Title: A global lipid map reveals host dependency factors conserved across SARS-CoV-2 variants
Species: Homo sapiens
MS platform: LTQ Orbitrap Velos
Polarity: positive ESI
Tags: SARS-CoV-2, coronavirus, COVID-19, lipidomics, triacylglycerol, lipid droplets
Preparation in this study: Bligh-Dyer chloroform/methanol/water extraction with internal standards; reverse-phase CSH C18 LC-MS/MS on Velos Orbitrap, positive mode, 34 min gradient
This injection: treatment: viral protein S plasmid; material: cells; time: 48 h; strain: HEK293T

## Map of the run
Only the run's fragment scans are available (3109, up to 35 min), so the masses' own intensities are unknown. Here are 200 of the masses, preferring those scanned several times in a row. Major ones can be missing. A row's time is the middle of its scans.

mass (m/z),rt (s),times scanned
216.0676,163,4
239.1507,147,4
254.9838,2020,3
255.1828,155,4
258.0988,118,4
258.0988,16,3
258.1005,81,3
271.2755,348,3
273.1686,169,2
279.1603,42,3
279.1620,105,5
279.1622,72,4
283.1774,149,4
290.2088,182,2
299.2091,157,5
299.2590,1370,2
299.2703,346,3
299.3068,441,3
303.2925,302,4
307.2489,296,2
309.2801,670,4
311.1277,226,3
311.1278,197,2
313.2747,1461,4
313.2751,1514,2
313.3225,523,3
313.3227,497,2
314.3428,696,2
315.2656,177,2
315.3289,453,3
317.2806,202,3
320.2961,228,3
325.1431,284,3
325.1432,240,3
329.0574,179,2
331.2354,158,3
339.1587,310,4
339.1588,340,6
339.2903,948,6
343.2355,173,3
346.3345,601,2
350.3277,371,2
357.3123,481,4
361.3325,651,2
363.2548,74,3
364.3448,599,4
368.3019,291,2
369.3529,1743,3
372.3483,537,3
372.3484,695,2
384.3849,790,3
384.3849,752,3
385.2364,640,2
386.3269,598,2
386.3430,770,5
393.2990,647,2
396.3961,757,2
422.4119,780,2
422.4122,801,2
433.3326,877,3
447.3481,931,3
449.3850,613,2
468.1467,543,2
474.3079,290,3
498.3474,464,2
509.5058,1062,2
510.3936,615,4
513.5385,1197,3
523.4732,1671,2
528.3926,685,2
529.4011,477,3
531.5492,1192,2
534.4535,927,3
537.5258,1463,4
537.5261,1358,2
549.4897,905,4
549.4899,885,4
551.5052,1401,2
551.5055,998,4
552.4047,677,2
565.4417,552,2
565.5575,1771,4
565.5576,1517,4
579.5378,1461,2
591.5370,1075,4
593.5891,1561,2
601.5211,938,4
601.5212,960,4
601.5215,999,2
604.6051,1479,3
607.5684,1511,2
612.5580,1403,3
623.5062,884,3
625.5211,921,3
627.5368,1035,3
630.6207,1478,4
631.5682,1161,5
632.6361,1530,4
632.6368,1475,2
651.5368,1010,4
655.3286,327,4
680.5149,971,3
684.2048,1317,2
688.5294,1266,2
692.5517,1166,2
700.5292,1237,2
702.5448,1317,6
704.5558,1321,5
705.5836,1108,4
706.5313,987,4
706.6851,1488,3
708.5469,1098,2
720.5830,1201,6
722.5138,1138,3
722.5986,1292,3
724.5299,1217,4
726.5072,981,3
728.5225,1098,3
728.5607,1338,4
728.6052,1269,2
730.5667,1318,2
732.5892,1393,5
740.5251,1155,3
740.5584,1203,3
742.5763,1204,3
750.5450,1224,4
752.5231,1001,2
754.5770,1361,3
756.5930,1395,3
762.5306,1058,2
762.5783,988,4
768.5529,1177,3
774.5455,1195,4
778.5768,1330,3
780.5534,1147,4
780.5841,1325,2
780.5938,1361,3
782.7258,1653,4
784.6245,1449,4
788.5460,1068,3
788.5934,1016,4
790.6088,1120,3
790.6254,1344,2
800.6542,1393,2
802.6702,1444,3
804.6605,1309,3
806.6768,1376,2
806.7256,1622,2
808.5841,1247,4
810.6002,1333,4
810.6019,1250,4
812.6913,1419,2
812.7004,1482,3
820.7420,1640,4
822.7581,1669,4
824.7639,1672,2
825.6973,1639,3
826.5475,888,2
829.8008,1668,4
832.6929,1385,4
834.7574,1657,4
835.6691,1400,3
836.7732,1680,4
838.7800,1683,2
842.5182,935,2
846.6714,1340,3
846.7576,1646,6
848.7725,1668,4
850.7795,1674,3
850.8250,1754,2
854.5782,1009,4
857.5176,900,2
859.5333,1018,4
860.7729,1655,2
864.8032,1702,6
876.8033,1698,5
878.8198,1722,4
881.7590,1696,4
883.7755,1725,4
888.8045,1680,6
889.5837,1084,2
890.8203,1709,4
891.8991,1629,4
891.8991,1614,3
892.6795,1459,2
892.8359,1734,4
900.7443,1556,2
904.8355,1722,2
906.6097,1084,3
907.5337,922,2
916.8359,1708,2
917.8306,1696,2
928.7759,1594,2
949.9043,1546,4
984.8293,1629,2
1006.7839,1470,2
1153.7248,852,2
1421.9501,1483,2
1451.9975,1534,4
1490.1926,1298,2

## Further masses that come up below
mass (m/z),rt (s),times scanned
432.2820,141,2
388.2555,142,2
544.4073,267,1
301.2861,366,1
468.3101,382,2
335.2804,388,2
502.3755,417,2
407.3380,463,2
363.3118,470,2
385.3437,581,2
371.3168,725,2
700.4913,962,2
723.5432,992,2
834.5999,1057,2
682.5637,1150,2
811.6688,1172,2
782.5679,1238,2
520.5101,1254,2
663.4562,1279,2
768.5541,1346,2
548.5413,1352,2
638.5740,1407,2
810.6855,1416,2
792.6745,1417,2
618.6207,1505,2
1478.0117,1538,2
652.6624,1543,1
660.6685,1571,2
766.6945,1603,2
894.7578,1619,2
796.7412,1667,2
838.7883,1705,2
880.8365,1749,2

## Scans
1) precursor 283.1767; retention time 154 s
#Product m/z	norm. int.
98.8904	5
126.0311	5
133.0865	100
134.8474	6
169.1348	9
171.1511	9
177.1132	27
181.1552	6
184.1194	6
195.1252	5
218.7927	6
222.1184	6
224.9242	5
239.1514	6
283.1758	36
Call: [M+H]+ of C12H26O7; best candidate, uncertain: Hexaethylene glycol, OCCOCCOCCOCCOCCOCCO. A better scan would help confirm this.
Fragment ions:
- 133.0865 C6H13O3+ (loss of C6H14O4)
- 177.1132 C8H17O4+ (loss of C4H10O3)
- 283.1758 C12H27O7+ (precursor)
Chance of each structure for C12H26O7 [M+H]+:
- Hexaethylene glycol, OCCOCCOCCOCCOCCOCCO, p=56%
- other, p=44%

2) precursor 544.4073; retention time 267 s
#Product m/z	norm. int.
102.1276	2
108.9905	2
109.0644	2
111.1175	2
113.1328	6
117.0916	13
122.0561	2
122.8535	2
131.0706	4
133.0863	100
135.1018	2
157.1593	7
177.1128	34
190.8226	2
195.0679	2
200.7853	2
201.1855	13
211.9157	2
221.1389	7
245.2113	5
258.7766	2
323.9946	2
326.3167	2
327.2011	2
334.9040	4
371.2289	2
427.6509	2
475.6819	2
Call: [M+NH4]+ of C26H54O10; best candidate, uncertain: CCCCCCCCOCCOCCOCCOCCOCCOCCOCCOCCOCCO.
Fragment ions:
- 113.1328 C8H17+
- 117.0916 C6H13O2+
- 131.0706 C6H11O3+
- 133.0863 C6H13O3+
- 157.1593 C10H21O+
- 177.1128 C8H17O4+
- 201.1855 C12H25O2+
- 221.1389 C10H21O5+
- 245.2113 C14H29O3+
Chance of each structure for C26H54O10 [M+NH4]+:
- CCCCCCCCOCCOCCOCCOCCOCCOCCOCCOCCOCCO, p=54%
- CCCCC(CC)COCCOCCOCCOCCOCCOCCOCCOCCOCCO, p=6%
- other, p=40%

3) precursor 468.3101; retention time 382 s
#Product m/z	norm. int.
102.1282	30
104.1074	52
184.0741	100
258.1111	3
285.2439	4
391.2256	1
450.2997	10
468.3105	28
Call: lysophosphatidylcholine; LPC 14:0; C22H46NO7P; [M+H]+.
Fragment ions:
- 102.1282 C6H16N+
- 104.1074 C5H14NO+
- 184.0741 C5H15NO4P+
- 450.2997 C22H45NO6P+ (loss of H2O)
- 468.3105 C22H47NO7P+ (precursor)

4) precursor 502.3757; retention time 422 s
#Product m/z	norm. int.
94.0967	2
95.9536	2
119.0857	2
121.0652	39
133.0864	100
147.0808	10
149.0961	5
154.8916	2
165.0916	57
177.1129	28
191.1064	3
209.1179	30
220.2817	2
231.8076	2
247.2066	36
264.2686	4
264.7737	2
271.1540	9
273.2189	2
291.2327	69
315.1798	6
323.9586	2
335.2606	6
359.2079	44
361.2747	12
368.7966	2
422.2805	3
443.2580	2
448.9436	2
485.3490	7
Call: Tentatively CCCCCCCCCc1ccc(OCCOCCOCCOCCOCCOCCO)cc1 or a related isomer (C27H48O7, [M+NH4]+).
Fragment ions:
- 121.0652 C8H9O+
- 147.0808 C10H11O+
- 149.0961 C10H13O+
- 165.0916 C10H13O2+
- 209.1179 C12H17O3+
- 247.2066 C17H27O+
- 359.2079 C18H31O7+ (loss of C9H21N)
- 485.3490 C27H49O7+ (loss of NH3)
Chance of each structure for C27H48O7 [M+NH4]+:
- CCCCCCCCCc1ccc(OCCOCCOCCOCCOCCOCCO)cc1, p=37%
- CCCCCCC(C)(C)c1ccc(OCCOCCOCCOCCOCCOCCO)cc1, p=29%
- CCC(C)CCC(CC)c1ccc(OCCOCCOCCOCCOCCOCCO)cc1, p=4%
- other, p=30%

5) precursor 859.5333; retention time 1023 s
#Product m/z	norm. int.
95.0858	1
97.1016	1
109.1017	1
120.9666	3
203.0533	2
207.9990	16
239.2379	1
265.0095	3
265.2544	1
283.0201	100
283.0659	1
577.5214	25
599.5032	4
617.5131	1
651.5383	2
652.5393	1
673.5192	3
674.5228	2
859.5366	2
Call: Lipid PI 34:1 (C43H81O13P, [M+Na]+); chains and positions are not fixed.
Fragment ions:
- 283.0201 C6H13NaO9P+
- 577.5214 C37H69O4+
- 859.5366 C43H81NaO13P+ (precursor)

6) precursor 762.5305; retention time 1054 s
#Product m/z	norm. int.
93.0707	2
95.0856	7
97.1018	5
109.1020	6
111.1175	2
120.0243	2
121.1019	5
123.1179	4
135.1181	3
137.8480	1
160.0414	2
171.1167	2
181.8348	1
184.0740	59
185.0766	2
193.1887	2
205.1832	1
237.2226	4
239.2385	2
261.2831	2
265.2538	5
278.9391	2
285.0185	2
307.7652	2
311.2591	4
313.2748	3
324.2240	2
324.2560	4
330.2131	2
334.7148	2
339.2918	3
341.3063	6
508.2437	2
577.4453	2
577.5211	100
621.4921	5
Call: Level 3: PS 34:1 | C40H76NO10P | [M+H]+.
Fragment ions:
- 95.0856 C7H11+
- 97.1018 C7H13+
- 109.1020 C8H13+
- 121.1019 C9H13+
- 265.2538 C18H33O+
- 311.2591 C19H35O3+
- 341.3063 C21H41O3+
- 577.5211 C37H69O4+ (loss of C3H8NO6P)

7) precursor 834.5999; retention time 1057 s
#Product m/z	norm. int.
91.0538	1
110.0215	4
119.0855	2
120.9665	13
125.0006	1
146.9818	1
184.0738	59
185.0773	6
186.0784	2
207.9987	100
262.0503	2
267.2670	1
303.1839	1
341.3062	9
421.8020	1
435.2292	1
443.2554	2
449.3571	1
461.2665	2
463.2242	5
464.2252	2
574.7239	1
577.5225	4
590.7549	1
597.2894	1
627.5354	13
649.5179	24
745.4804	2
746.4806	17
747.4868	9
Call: PC 40:6, C48H84NO8P, [M+H]+; phosphatidylcholine by its class-specific fragments.
Fragment ions:
- 184.0738 C5H15NO4P+
- 341.3062 C21H41O3+
- 627.5354 C41H71O4+
- 649.5179 C36H74O7P+ (loss of C12H11NO)

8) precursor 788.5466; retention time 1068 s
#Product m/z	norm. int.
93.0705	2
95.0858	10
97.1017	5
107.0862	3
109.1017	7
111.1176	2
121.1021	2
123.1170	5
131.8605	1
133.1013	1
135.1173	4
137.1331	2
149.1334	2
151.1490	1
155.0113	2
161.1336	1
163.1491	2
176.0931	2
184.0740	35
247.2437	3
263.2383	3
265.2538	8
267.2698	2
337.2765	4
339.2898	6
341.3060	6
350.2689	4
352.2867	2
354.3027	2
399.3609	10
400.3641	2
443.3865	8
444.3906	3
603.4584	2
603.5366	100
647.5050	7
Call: Lipid: PS 36:2 (C42H78NO10P, [M+H]+).
Fragment ions:
- 95.0858 C7H11+
- 97.1017 C7H13+
- 109.1017 C8H13+
- 123.1170 C9H15+
- 135.1173 C10H15+
- 265.2538 C18H33O+
- 339.2898 C21H39O3+
- 341.3060 C21H41O3+
- 603.5366 C39H71O4+ (loss of C3H8NO6P)
- 647.5050 C36H72O7P+ (loss of C6H7NO3)

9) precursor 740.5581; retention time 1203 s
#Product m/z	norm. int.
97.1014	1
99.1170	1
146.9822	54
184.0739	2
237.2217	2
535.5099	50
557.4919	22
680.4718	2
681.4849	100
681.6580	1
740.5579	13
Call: A weak lead: PC O-32:1, C40H80NO7P, [M+Na]+.
Fragment ions:
- 146.9822 C2H5NaO4P+
- 557.4919 C35H66NaO3+ (loss of C5H14NO4P)
- 681.4849 C37H71NaO7P+ (loss of C3H9N)
- 740.5579 C40H80NNaO7P+ (precursor)

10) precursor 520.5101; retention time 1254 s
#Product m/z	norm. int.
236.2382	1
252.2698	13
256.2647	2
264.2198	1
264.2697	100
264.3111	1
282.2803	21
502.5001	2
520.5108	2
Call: Cer 18:1;O2/16:0, C34H67NO3, [M+H-H2O]+; ceramide by its class-specific fragments.
Fragment ions:
- 252.2698 C17H34N+
- 264.2697 C18H34N+
- 282.2803 C18H36NO+
- 520.5108 C34H66NO2+ (precursor)

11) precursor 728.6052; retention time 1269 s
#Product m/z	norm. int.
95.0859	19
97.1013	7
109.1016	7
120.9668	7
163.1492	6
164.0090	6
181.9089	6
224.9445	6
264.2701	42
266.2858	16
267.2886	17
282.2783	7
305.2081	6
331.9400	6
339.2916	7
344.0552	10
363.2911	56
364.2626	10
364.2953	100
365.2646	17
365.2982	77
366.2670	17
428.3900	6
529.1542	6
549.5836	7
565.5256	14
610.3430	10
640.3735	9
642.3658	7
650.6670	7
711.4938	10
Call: hexosylceramide; HexCer 18:1;O2/18:0; C42H81NO8; [M+H]+.
Fragment ions:
- 95.0859 C7H11+
- 97.1013 C7H13+
- 109.1016 C8H13+
- 163.1492 C12H19+
- 264.2701 C18H34N+
- 266.2858 C18H36N+
- 339.2916 C21H39O3+
- 363.2911 C23H39O3+
- 565.5256 C39H67NO+•

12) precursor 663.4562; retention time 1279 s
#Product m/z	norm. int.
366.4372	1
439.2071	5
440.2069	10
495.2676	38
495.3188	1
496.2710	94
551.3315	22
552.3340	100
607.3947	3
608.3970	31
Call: Likely Tris(2,4-di-tert-butylphenyl)phosphate, CC(C)(C)c1ccc(OP(=O)(Oc2ccc(C(C)(C)C)cc2C(C)(C)C)Oc2ccc(C(C)(C)C)cc2C(C)(C)C)c(C(C)(C)C)c1 (C42H63O4P, [M+H]+).

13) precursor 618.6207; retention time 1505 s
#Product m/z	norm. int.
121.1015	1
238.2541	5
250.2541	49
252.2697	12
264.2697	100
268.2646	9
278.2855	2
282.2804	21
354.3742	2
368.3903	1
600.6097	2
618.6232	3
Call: ceramide; Cer 41:1;O2; C41H81NO3; [M+H-H2O]+.
Fragment ions:
- 238.2541 C16H32N+
- 250.2541 C17H32N+
- 252.2697 C17H34N+
- 264.2697 C18H34N+
- 268.2646 C17H34NO+
- 282.2804 C18H36NO+
- 618.6232 C41H80NO2+ (precursor)

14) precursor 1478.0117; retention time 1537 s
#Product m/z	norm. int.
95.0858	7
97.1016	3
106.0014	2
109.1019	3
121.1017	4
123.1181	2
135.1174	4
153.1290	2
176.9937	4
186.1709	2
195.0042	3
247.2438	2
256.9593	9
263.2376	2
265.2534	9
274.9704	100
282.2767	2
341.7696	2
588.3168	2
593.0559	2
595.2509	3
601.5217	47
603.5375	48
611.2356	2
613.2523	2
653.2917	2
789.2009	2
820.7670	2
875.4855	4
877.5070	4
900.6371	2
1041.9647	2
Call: A weak lead: CL 72:5, C81H148O17P2, [M+Na]+.
Fragment ions:
- 95.0858 C7H11+
- 121.1017 C9H13+
- 135.1174 C10H15+
- 256.9593 C3H8NaO8P2+
- 265.2534 C18H33O+
- 274.9704 C3H10NaO9P2+

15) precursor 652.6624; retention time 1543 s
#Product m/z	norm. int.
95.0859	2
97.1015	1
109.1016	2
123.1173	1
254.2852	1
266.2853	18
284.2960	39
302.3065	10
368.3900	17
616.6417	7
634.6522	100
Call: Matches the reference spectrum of Cer 42:0;O2: C42H85NO3, ion [M+H]+.
Fragment ions:
- 95.0859 C7H11+
- 97.1015 C7H13+
- 109.1016 C8H13+
- 123.1173 C9H15+
- 254.2852 C17H36N+
- 266.2853 C18H36N+
- 284.2960 C18H38NO+
- 302.3065 C18H40NO2+
- 368.3900 C24H50NO+
- 616.6417 C42H82NO+ (loss of 2 H2O)
- 634.6522 C42H84NO2+ (loss of H2O)

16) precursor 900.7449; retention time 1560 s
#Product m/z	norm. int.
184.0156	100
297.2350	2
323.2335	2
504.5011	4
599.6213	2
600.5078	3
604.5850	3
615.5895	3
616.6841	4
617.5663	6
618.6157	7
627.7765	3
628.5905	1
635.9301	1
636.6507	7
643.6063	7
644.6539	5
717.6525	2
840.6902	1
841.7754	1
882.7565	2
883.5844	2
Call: Lipid PC 44:1 (C52H102NO8P, [M+H]+); chains and positions are not fixed. A better scan would help confirm this.
Fragment ions:
- 184.0156 C7H7NO3P+
- 617.5663 C37H78O4P+
- 643.6063 C43H79O3+

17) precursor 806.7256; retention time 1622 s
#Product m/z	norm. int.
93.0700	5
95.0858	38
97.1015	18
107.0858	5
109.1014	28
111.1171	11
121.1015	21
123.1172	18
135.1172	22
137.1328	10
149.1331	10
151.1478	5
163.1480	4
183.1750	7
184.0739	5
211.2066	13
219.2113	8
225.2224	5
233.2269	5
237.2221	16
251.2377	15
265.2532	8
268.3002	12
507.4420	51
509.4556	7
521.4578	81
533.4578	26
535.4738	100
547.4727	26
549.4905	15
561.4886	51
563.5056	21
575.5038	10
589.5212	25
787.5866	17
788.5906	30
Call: [M+NH4]+ of TG 47:2, C50H92O6 (rule-based lipid annotation).
Fragment ions:
- 93.0700 C7H9+
- 95.0858 C7H11+
- 97.1015 C7H13+
- 107.0858 C8H11+
- 109.1014 C8H13+
- 111.1171 C8H15+
- 121.1015 C9H13+
- 123.1172 C9H15+
- 135.1172 C10H15+
- 137.1328 C10H17+
- 149.1331 C11H17+
- 151.1478 C11H19+
- 163.1480 C12H19+
- 183.1750 C12H23O+
- 211.2066 C14H27O+
- 219.2113 C16H27+
- 225.2224 C15H29O+
- 233.2269 C17H29+
- 237.2221 C16H29O+
- 251.2377 C17H31O+
- 265.2532 C18H33O+
- 268.3002 C18H38N+
- 507.4420 C32H59O4+
- 521.4578 C33H61O4+
- 533.4578 C34H61O4+
- 535.4738 C34H63O4+
- 547.4727 C35H63O4+
- 549.4905 C35H65O4+
- 561.4886 C36H65O4+
- 563.5056 C36H67O4+
- 575.5038 C37H67O4+
- 589.5212 C38H69O4+

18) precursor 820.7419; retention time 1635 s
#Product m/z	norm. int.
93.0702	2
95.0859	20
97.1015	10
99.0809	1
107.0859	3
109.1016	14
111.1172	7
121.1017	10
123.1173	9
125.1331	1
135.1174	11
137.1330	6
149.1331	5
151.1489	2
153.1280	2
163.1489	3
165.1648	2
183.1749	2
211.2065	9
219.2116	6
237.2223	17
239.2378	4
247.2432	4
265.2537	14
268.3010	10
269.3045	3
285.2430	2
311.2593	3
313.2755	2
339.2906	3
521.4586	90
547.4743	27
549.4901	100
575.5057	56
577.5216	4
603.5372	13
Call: Level 3: TG 48:2 | C51H94O6 | [M+NH4]+.
Fragment ions:
- 95.0859 C7H11+
- 97.1015 C7H13+
- 109.1016 C8H13+
- 111.1172 C8H15+
- 121.1017 C9H13+
- 123.1173 C9H15+
- 135.1174 C10H15+
- 137.1330 C10H17+
- 149.1331 C11H17+
- 211.2065 C14H27O+
- 219.2116 C16H27+
- 237.2223 C16H29O+
- 265.2537 C18H33O+
- 268.3010 C18H38N+
- 521.4586 C33H61O4+
- 547.4743 C35H63O4+
- 549.4901 C35H65O4+
- 575.5057 C37H67O4+
- 577.5216 C37H69O4+
- 603.5372 C39H71O4+

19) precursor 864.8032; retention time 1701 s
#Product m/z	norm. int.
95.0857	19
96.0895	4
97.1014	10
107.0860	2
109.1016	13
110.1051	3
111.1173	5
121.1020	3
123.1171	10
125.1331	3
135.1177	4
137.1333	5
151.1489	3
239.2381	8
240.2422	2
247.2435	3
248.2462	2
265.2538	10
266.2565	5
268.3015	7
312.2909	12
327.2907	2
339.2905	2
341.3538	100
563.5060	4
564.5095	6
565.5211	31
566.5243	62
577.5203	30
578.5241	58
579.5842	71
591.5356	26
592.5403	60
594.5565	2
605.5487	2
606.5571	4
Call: Level 3: TG 51:1 | C54H102O6 | [M+NH4]+.
Fragment ions:
- 95.0857 C7H11+
- 97.1014 C7H13+
- 109.1016 C8H13+
- 111.1173 C8H15+
- 123.1171 C9H15+
- 137.1333 C10H17+
- 239.2381 C16H31O+
- 265.2538 C18H33O+
- 268.3015 C18H38N+
- 312.2909 C19H38NO2+
- 565.5211 C36H69O4+
- 577.5203 C37H69O4+
- 591.5356 C38H71O4+

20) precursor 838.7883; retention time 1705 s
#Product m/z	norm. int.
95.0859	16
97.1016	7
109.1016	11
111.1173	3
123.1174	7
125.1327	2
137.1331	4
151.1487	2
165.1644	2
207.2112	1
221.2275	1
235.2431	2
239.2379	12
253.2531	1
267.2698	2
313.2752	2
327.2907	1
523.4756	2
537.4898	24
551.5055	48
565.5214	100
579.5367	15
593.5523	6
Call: [M+NH4]+ of TG 49:0, C52H100O6 (rule-based lipid annotation).
Fragment ions:
- 95.0859 C7H11+
- 97.1016 C7H13+
- 109.1016 C8H13+
- 123.1174 C9H15+
- 239.2379 C16H31O+
- 537.4898 C34H65O4+
- 551.5055 C35H67O4+
- 565.5214 C36H69O4+
- 579.5367 C37H71O4+
- 593.5523 C38H73O4+

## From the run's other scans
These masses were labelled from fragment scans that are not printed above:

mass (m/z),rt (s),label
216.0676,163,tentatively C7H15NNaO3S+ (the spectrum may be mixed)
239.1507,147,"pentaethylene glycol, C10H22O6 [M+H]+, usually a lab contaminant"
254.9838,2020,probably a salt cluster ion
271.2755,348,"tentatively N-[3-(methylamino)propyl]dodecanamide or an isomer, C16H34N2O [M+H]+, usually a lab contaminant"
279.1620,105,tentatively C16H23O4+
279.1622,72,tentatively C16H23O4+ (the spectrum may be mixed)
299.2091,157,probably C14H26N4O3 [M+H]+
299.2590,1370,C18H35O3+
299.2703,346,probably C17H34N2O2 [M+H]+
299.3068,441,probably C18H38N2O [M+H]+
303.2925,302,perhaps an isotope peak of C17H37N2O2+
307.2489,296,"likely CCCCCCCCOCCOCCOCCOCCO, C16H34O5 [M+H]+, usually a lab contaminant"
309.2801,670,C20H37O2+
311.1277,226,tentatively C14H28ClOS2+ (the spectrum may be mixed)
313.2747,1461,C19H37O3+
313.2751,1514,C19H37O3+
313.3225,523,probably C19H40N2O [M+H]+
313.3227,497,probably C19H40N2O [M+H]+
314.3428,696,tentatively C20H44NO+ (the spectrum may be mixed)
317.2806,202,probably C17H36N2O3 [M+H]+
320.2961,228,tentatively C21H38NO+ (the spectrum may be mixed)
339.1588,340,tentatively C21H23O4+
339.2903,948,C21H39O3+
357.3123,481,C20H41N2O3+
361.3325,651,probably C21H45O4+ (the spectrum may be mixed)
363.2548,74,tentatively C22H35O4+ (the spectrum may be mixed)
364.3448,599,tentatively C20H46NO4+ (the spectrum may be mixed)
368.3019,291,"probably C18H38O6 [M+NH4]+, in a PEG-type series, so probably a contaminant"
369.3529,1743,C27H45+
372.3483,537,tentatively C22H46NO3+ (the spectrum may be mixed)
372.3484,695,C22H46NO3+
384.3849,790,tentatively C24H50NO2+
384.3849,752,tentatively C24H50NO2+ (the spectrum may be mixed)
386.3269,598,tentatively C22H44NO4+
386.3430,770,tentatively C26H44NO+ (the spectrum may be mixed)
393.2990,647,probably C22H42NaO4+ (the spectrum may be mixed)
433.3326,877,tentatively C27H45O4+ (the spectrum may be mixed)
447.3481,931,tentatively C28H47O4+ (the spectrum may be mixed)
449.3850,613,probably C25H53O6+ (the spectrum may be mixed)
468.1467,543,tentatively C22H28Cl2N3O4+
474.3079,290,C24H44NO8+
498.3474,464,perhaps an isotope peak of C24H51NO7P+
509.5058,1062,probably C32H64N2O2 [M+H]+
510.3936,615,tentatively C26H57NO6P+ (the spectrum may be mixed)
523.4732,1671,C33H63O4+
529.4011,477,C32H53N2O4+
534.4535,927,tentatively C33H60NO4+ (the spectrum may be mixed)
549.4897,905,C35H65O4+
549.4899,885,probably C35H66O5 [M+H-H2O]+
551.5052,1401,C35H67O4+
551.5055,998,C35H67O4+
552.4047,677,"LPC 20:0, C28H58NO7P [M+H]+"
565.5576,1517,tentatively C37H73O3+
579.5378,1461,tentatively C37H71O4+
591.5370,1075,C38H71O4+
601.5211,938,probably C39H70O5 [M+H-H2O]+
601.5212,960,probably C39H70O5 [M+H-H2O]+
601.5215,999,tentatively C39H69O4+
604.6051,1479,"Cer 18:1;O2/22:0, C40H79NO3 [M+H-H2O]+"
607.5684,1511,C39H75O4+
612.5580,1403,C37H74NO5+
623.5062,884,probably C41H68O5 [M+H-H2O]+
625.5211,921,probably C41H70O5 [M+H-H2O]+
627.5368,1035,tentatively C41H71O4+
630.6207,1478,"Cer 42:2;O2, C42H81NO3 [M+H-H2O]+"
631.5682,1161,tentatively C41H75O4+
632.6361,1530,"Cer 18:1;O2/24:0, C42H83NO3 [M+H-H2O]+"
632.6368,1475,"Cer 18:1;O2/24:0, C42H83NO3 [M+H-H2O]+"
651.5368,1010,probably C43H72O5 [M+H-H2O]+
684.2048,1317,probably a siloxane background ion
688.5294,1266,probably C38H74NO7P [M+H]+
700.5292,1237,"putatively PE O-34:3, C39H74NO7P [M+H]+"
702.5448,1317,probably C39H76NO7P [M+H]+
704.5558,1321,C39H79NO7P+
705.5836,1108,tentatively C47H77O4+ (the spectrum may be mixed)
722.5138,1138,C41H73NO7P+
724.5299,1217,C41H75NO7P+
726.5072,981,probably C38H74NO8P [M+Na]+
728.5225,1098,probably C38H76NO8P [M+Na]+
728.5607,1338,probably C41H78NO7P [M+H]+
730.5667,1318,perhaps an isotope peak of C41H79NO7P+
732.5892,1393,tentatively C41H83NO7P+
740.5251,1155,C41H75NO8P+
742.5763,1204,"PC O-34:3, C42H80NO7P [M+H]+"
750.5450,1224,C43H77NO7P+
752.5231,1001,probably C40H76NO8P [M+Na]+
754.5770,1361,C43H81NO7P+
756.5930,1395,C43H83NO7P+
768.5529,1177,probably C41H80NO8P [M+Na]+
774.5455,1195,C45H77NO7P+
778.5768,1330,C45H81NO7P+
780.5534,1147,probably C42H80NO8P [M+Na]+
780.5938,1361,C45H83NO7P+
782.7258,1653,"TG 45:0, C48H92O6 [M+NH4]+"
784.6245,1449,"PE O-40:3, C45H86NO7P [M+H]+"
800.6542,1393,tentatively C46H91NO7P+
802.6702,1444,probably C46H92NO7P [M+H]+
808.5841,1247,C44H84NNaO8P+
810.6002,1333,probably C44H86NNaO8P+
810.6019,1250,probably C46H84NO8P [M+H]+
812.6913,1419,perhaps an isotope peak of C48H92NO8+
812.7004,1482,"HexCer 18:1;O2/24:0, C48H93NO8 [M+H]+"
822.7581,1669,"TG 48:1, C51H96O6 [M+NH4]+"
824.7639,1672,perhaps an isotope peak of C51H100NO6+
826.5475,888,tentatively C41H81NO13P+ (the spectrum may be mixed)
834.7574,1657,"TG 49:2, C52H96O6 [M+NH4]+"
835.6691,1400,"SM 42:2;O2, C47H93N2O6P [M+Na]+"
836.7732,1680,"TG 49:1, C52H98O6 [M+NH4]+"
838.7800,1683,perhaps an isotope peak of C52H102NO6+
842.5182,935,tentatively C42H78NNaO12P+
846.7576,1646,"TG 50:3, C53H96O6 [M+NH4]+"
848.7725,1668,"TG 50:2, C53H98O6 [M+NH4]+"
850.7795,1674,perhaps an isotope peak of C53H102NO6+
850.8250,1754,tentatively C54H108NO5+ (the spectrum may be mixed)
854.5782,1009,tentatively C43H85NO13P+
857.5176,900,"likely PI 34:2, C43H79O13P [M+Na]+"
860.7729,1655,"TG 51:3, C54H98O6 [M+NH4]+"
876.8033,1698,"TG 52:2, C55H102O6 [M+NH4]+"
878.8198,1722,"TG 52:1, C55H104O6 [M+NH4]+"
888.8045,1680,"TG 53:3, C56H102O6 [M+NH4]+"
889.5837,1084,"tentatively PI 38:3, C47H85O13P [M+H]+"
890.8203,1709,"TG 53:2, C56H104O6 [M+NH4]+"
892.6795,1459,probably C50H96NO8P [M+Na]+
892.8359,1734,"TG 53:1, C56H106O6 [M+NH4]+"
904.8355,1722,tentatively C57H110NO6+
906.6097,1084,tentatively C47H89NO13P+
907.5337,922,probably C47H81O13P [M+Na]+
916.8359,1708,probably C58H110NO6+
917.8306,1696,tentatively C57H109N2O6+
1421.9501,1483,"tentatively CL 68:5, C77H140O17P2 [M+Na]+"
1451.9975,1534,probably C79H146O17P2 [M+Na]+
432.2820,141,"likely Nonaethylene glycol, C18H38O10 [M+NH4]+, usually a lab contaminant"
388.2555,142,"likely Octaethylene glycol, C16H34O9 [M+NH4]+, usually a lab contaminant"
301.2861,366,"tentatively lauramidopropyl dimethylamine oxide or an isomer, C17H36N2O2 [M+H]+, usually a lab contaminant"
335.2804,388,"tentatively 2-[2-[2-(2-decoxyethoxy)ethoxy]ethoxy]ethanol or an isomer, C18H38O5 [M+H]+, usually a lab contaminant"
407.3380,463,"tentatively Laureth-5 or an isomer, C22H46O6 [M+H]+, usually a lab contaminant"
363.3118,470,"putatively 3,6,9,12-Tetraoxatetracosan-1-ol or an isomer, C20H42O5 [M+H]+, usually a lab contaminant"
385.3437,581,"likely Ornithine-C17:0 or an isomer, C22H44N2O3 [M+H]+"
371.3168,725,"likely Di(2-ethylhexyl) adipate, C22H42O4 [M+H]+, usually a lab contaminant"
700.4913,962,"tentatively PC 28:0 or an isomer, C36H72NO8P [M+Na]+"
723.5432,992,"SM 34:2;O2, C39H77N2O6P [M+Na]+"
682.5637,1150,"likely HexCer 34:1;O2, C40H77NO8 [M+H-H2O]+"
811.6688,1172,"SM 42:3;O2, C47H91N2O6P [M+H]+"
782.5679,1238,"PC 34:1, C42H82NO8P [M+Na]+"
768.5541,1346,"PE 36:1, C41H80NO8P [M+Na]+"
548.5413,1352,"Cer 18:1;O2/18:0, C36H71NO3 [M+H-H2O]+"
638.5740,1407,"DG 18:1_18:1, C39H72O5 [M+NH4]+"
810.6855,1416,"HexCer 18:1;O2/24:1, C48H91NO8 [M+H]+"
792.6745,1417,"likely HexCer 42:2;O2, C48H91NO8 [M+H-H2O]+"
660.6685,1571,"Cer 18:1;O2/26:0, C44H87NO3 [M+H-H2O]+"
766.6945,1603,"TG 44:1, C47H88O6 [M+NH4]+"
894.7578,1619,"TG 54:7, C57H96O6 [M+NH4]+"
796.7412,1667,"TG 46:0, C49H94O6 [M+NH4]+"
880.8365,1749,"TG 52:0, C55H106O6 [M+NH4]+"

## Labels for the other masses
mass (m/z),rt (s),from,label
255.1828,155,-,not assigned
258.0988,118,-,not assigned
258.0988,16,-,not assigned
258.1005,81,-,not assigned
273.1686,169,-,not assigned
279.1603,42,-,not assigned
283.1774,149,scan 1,"tentatively Hexaethylene glycol, C12H26O7 [M+H]+, usually a lab contaminant"
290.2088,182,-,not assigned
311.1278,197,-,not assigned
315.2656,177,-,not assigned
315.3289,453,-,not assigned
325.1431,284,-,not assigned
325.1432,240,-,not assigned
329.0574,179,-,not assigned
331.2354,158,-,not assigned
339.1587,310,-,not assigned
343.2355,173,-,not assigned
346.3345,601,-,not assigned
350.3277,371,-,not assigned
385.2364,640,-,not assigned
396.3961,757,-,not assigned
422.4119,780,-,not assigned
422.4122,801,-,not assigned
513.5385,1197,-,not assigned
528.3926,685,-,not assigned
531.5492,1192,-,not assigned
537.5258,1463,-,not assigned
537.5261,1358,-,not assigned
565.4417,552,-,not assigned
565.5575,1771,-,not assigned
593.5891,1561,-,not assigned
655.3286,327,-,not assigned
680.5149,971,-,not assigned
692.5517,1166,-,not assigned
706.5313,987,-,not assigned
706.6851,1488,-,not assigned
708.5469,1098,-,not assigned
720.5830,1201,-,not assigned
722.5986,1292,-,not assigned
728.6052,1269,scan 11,"HexCer 18:1;O2/18:0, C42H81NO8 [M+H]+"
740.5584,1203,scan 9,"tentatively PC O-32:1, C40H80NO7P [M+Na]+"
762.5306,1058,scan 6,"PS 34:1, C40H76NO10P [M+H]+"
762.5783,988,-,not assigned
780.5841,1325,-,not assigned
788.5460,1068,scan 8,"PS 36:2, C42H78NO10P [M+H]+"
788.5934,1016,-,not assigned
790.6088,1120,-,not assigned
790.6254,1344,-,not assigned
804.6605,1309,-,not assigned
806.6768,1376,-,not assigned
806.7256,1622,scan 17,"TG 47:2, C50H92O6 [M+NH4]+"
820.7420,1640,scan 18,"TG 48:2, C51H94O6 [M+NH4]+"
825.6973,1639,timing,probably [M+Na]+ of the molecule that gives 820.7420 (TG 48:2)
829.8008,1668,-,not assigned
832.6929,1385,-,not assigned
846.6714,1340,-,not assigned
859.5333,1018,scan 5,"PI 34:1, C43H81O13P [M+Na]+"
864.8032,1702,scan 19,"TG 51:1, C54H102O6 [M+NH4]+"
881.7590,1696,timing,probably [M+Na]+ of the molecule that gives 876.8033 (TG 52:2)
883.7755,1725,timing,probably [M+Na]+ of the molecule that gives 878.8198 (TG 52:1)
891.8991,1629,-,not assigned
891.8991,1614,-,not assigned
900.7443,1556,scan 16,"likely PC 44:1, C52H102NO8P [M+H]+"
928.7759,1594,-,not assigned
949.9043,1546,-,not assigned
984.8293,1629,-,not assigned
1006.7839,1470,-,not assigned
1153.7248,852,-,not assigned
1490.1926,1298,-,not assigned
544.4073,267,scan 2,"tentatively CCCCCCCCOCCOCCOCCOCCOCCOCCOCCOCCOCCO, C26H54O10 [M+NH4]+, usually a lab contaminant"
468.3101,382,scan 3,"LPC 14:0, C22H46NO7P [M+H]+"
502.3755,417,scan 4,"tentatively CCCCCCCCCc1ccc(OCCOCCOCCOCCOCCOCCO)cc1 or an isomer, C27H48O7 [M+NH4]+, usually a lab contaminant"
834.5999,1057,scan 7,"PC 40:6, C48H84NO8P [M+H]+"
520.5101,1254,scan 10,"Cer 18:1;O2/16:0, C34H67NO3 [M+H-H2O]+"
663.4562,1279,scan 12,"likely Tris(2,4-di-tert-butylphenyl)phosphate, C42H63O4P [M+H]+, usually a lab contaminant"
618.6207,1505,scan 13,"Cer 41:1;O2, C41H81NO3 [M+H-H2O]+"
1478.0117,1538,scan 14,"tentatively CL 72:5, C81H148O17P2 [M+Na]+"
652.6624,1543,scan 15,"putatively Cer 42:0;O2, C42H85NO3 [M+H]+"
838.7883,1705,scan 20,"TG 49:0, C52H100O6 [M+NH4]+"

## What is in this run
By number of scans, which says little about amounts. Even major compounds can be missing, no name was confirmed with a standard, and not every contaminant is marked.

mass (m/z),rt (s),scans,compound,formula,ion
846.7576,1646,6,TG 50:3,C53H96O6,[M+NH4]+
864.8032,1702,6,TG 51:1,C54H102O6,[M+NH4]+
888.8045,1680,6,TG 53:3,C56H102O6,[M+NH4]+
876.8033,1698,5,TG 52:2,C55H102O6,[M+NH4]+
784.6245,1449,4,PE O-40:3,C45H86NO7P,[M+H]+
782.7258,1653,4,TG 45:0,C48H92O6,[M+NH4]+
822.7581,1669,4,TG 48:1,C51H96O6,[M+NH4]+
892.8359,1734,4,TG 53:1,C56H106O6,[M+NH4]+
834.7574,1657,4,TG 49:2,C52H96O6,[M+NH4]+
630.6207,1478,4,Cer 42:2;O2,C42H81NO3,[M+H-H2O]+
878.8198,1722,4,TG 52:1,C55H104O6,[M+NH4]+
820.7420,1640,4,TG 48:2,C51H94O6,[M+NH4]+
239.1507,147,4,"pentaethylene glycol, usually a lab contaminant",C10H22O6,[M+H]+
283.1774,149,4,"tentatively Hexaethylene glycol, usually a lab contaminant",C12H26O7,[M+H]+
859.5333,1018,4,PI 34:1,C43H81O13P,[M+Na]+
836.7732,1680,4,TG 49:1,C52H98O6,[M+NH4]+
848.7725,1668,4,TG 50:2,C53H98O6,[M+NH4]+
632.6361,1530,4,Cer 18:1;O2/24:0,C42H83NO3,[M+H-H2O]+
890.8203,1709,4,TG 53:2,C56H104O6,[M+NH4]+
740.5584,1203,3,tentatively PC O-32:1,C40H80NO7P,[M+Na]+
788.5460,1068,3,PS 36:2,C42H78NO10P,[M+H]+
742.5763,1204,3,PC O-34:3,C42H80NO7P,[M+H]+
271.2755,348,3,"tentatively N-[3-(methylamino)propyl]dodecanamide or an isomer, usually a lab contaminant",C16H34N2O,[M+H]+
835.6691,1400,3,SM 42:2;O2,C47H93N2O6P,[M+Na]+
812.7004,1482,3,HexCer 18:1;O2/24:0,C48H93NO8,[M+H]+
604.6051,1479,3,Cer 18:1;O2/22:0,C40H79NO3,[M+H-H2O]+
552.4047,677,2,LPC 20:0,C28H58NO7P,[M+H]+
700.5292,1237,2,putatively PE O-34:3,C39H74NO7P,[M+H]+
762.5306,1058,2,PS 34:1,C40H76NO10P,[M+H]+
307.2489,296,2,"likely CCCCCCCCOCCOCCOCCOCCO, usually a lab contaminant",C16H34O5,[M+H]+
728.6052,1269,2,HexCer 18:1;O2/18:0,C42H81NO8,[M+H]+
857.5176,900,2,likely PI 34:2,C43H79O13P,[M+Na]+
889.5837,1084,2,tentatively PI 38:3,C47H85O13P,[M+H]+
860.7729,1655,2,TG 51:3,C54H98O6,[M+NH4]+
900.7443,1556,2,likely PC 44:1,C52H102NO8P,[M+H]+
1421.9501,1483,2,tentatively CL 68:5,C77H140O17P2,[M+Na]+
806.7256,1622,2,TG 47:2,C50H92O6,[M+NH4]+
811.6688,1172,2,SM 42:3;O2,C47H91N2O6P,[M+H]+
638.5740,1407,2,DG 18:1_18:1,C39H72O5,[M+NH4]+
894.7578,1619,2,TG 54:7,C57H96O6,[M+NH4]+
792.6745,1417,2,likely HexCer 42:2;O2,C48H91NO8,[M+H-H2O]+
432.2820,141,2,"likely Nonaethylene glycol, usually a lab contaminant",C18H38O10,[M+NH4]+
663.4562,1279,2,"likely Tris(2,4-di-tert-butylphenyl)phosphate, usually a lab contaminant",C42H63O4P,[M+H]+
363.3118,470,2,"putatively 3,6,9,12-Tetraoxatetracosan-1-ol or an isomer, usually a lab contaminant",C20H42O5,[M+H]+
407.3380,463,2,"tentatively Laureth-5 or an isomer, usually a lab contaminant",C22H46O6,[M+H]+
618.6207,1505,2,Cer 41:1;O2,C41H81NO3,[M+H-H2O]+
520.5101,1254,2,Cer 18:1;O2/16:0,C34H67NO3,[M+H-H2O]+
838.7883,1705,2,TG 49:0,C52H100O6,[M+NH4]+
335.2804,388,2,"tentatively 2-[2-[2-(2-decoxyethoxy)ethoxy]ethoxy]ethanol or an isomer, usually a lab contaminant",C18H38O5,[M+H]+
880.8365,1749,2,TG 52:0,C55H106O6,[M+NH4]+
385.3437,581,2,likely Ornithine-C17:0 or an isomer,C22H44N2O3,[M+H]+
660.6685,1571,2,Cer 18:1;O2/26:0,C44H87NO3,[M+H-H2O]+
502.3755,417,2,"tentatively CCCCCCCCCc1ccc(OCCOCCOCCOCCOCCOCCO)cc1 or an isomer, usually a lab contaminant",C27H48O7,[M+NH4]+
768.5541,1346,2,PE 36:1,C41H80NO8P,[M+Na]+
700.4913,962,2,tentatively PC 28:0 or an isomer,C36H72NO8P,[M+Na]+
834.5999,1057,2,PC 40:6,C48H84NO8P,[M+H]+
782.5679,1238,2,PC 34:1,C42H82NO8P,[M+Na]+
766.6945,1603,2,TG 44:1,C47H88O6,[M+NH4]+
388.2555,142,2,"likely Octaethylene glycol, usually a lab contaminant",C16H34O9,[M+NH4]+
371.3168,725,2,"likely Di(2-ethylhexyl) adipate, usually a lab contaminant",C22H42O4,[M+H]+
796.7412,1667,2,TG 46:0,C49H94O6,[M+NH4]+
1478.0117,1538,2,tentatively CL 72:5,C81H148O17P2,[M+Na]+
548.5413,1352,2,Cer 18:1;O2/18:0,C36H71NO3,[M+H-H2O]+
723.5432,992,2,SM 34:2;O2,C39H77N2O6P,[M+Na]+
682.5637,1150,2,likely HexCer 34:1;O2,C40H77NO8,[M+H-H2O]+
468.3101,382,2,LPC 14:0,C22H46NO7P,[M+H]+
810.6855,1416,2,HexCer 18:1;O2/24:1,C48H91NO8,[M+H]+
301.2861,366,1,"tentatively lauramidopropyl dimethylamine oxide or an isomer, usually a lab contaminant",C17H36N2O2,[M+H]+
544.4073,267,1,"tentatively CCCCCCCCOCCOCCOCCOCCOCCOCCOCCOCCOCCO, usually a lab contaminant",C26H54O10,[M+NH4]+
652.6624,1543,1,putatively Cer 42:0;O2,C42H85NO3,[M+H]+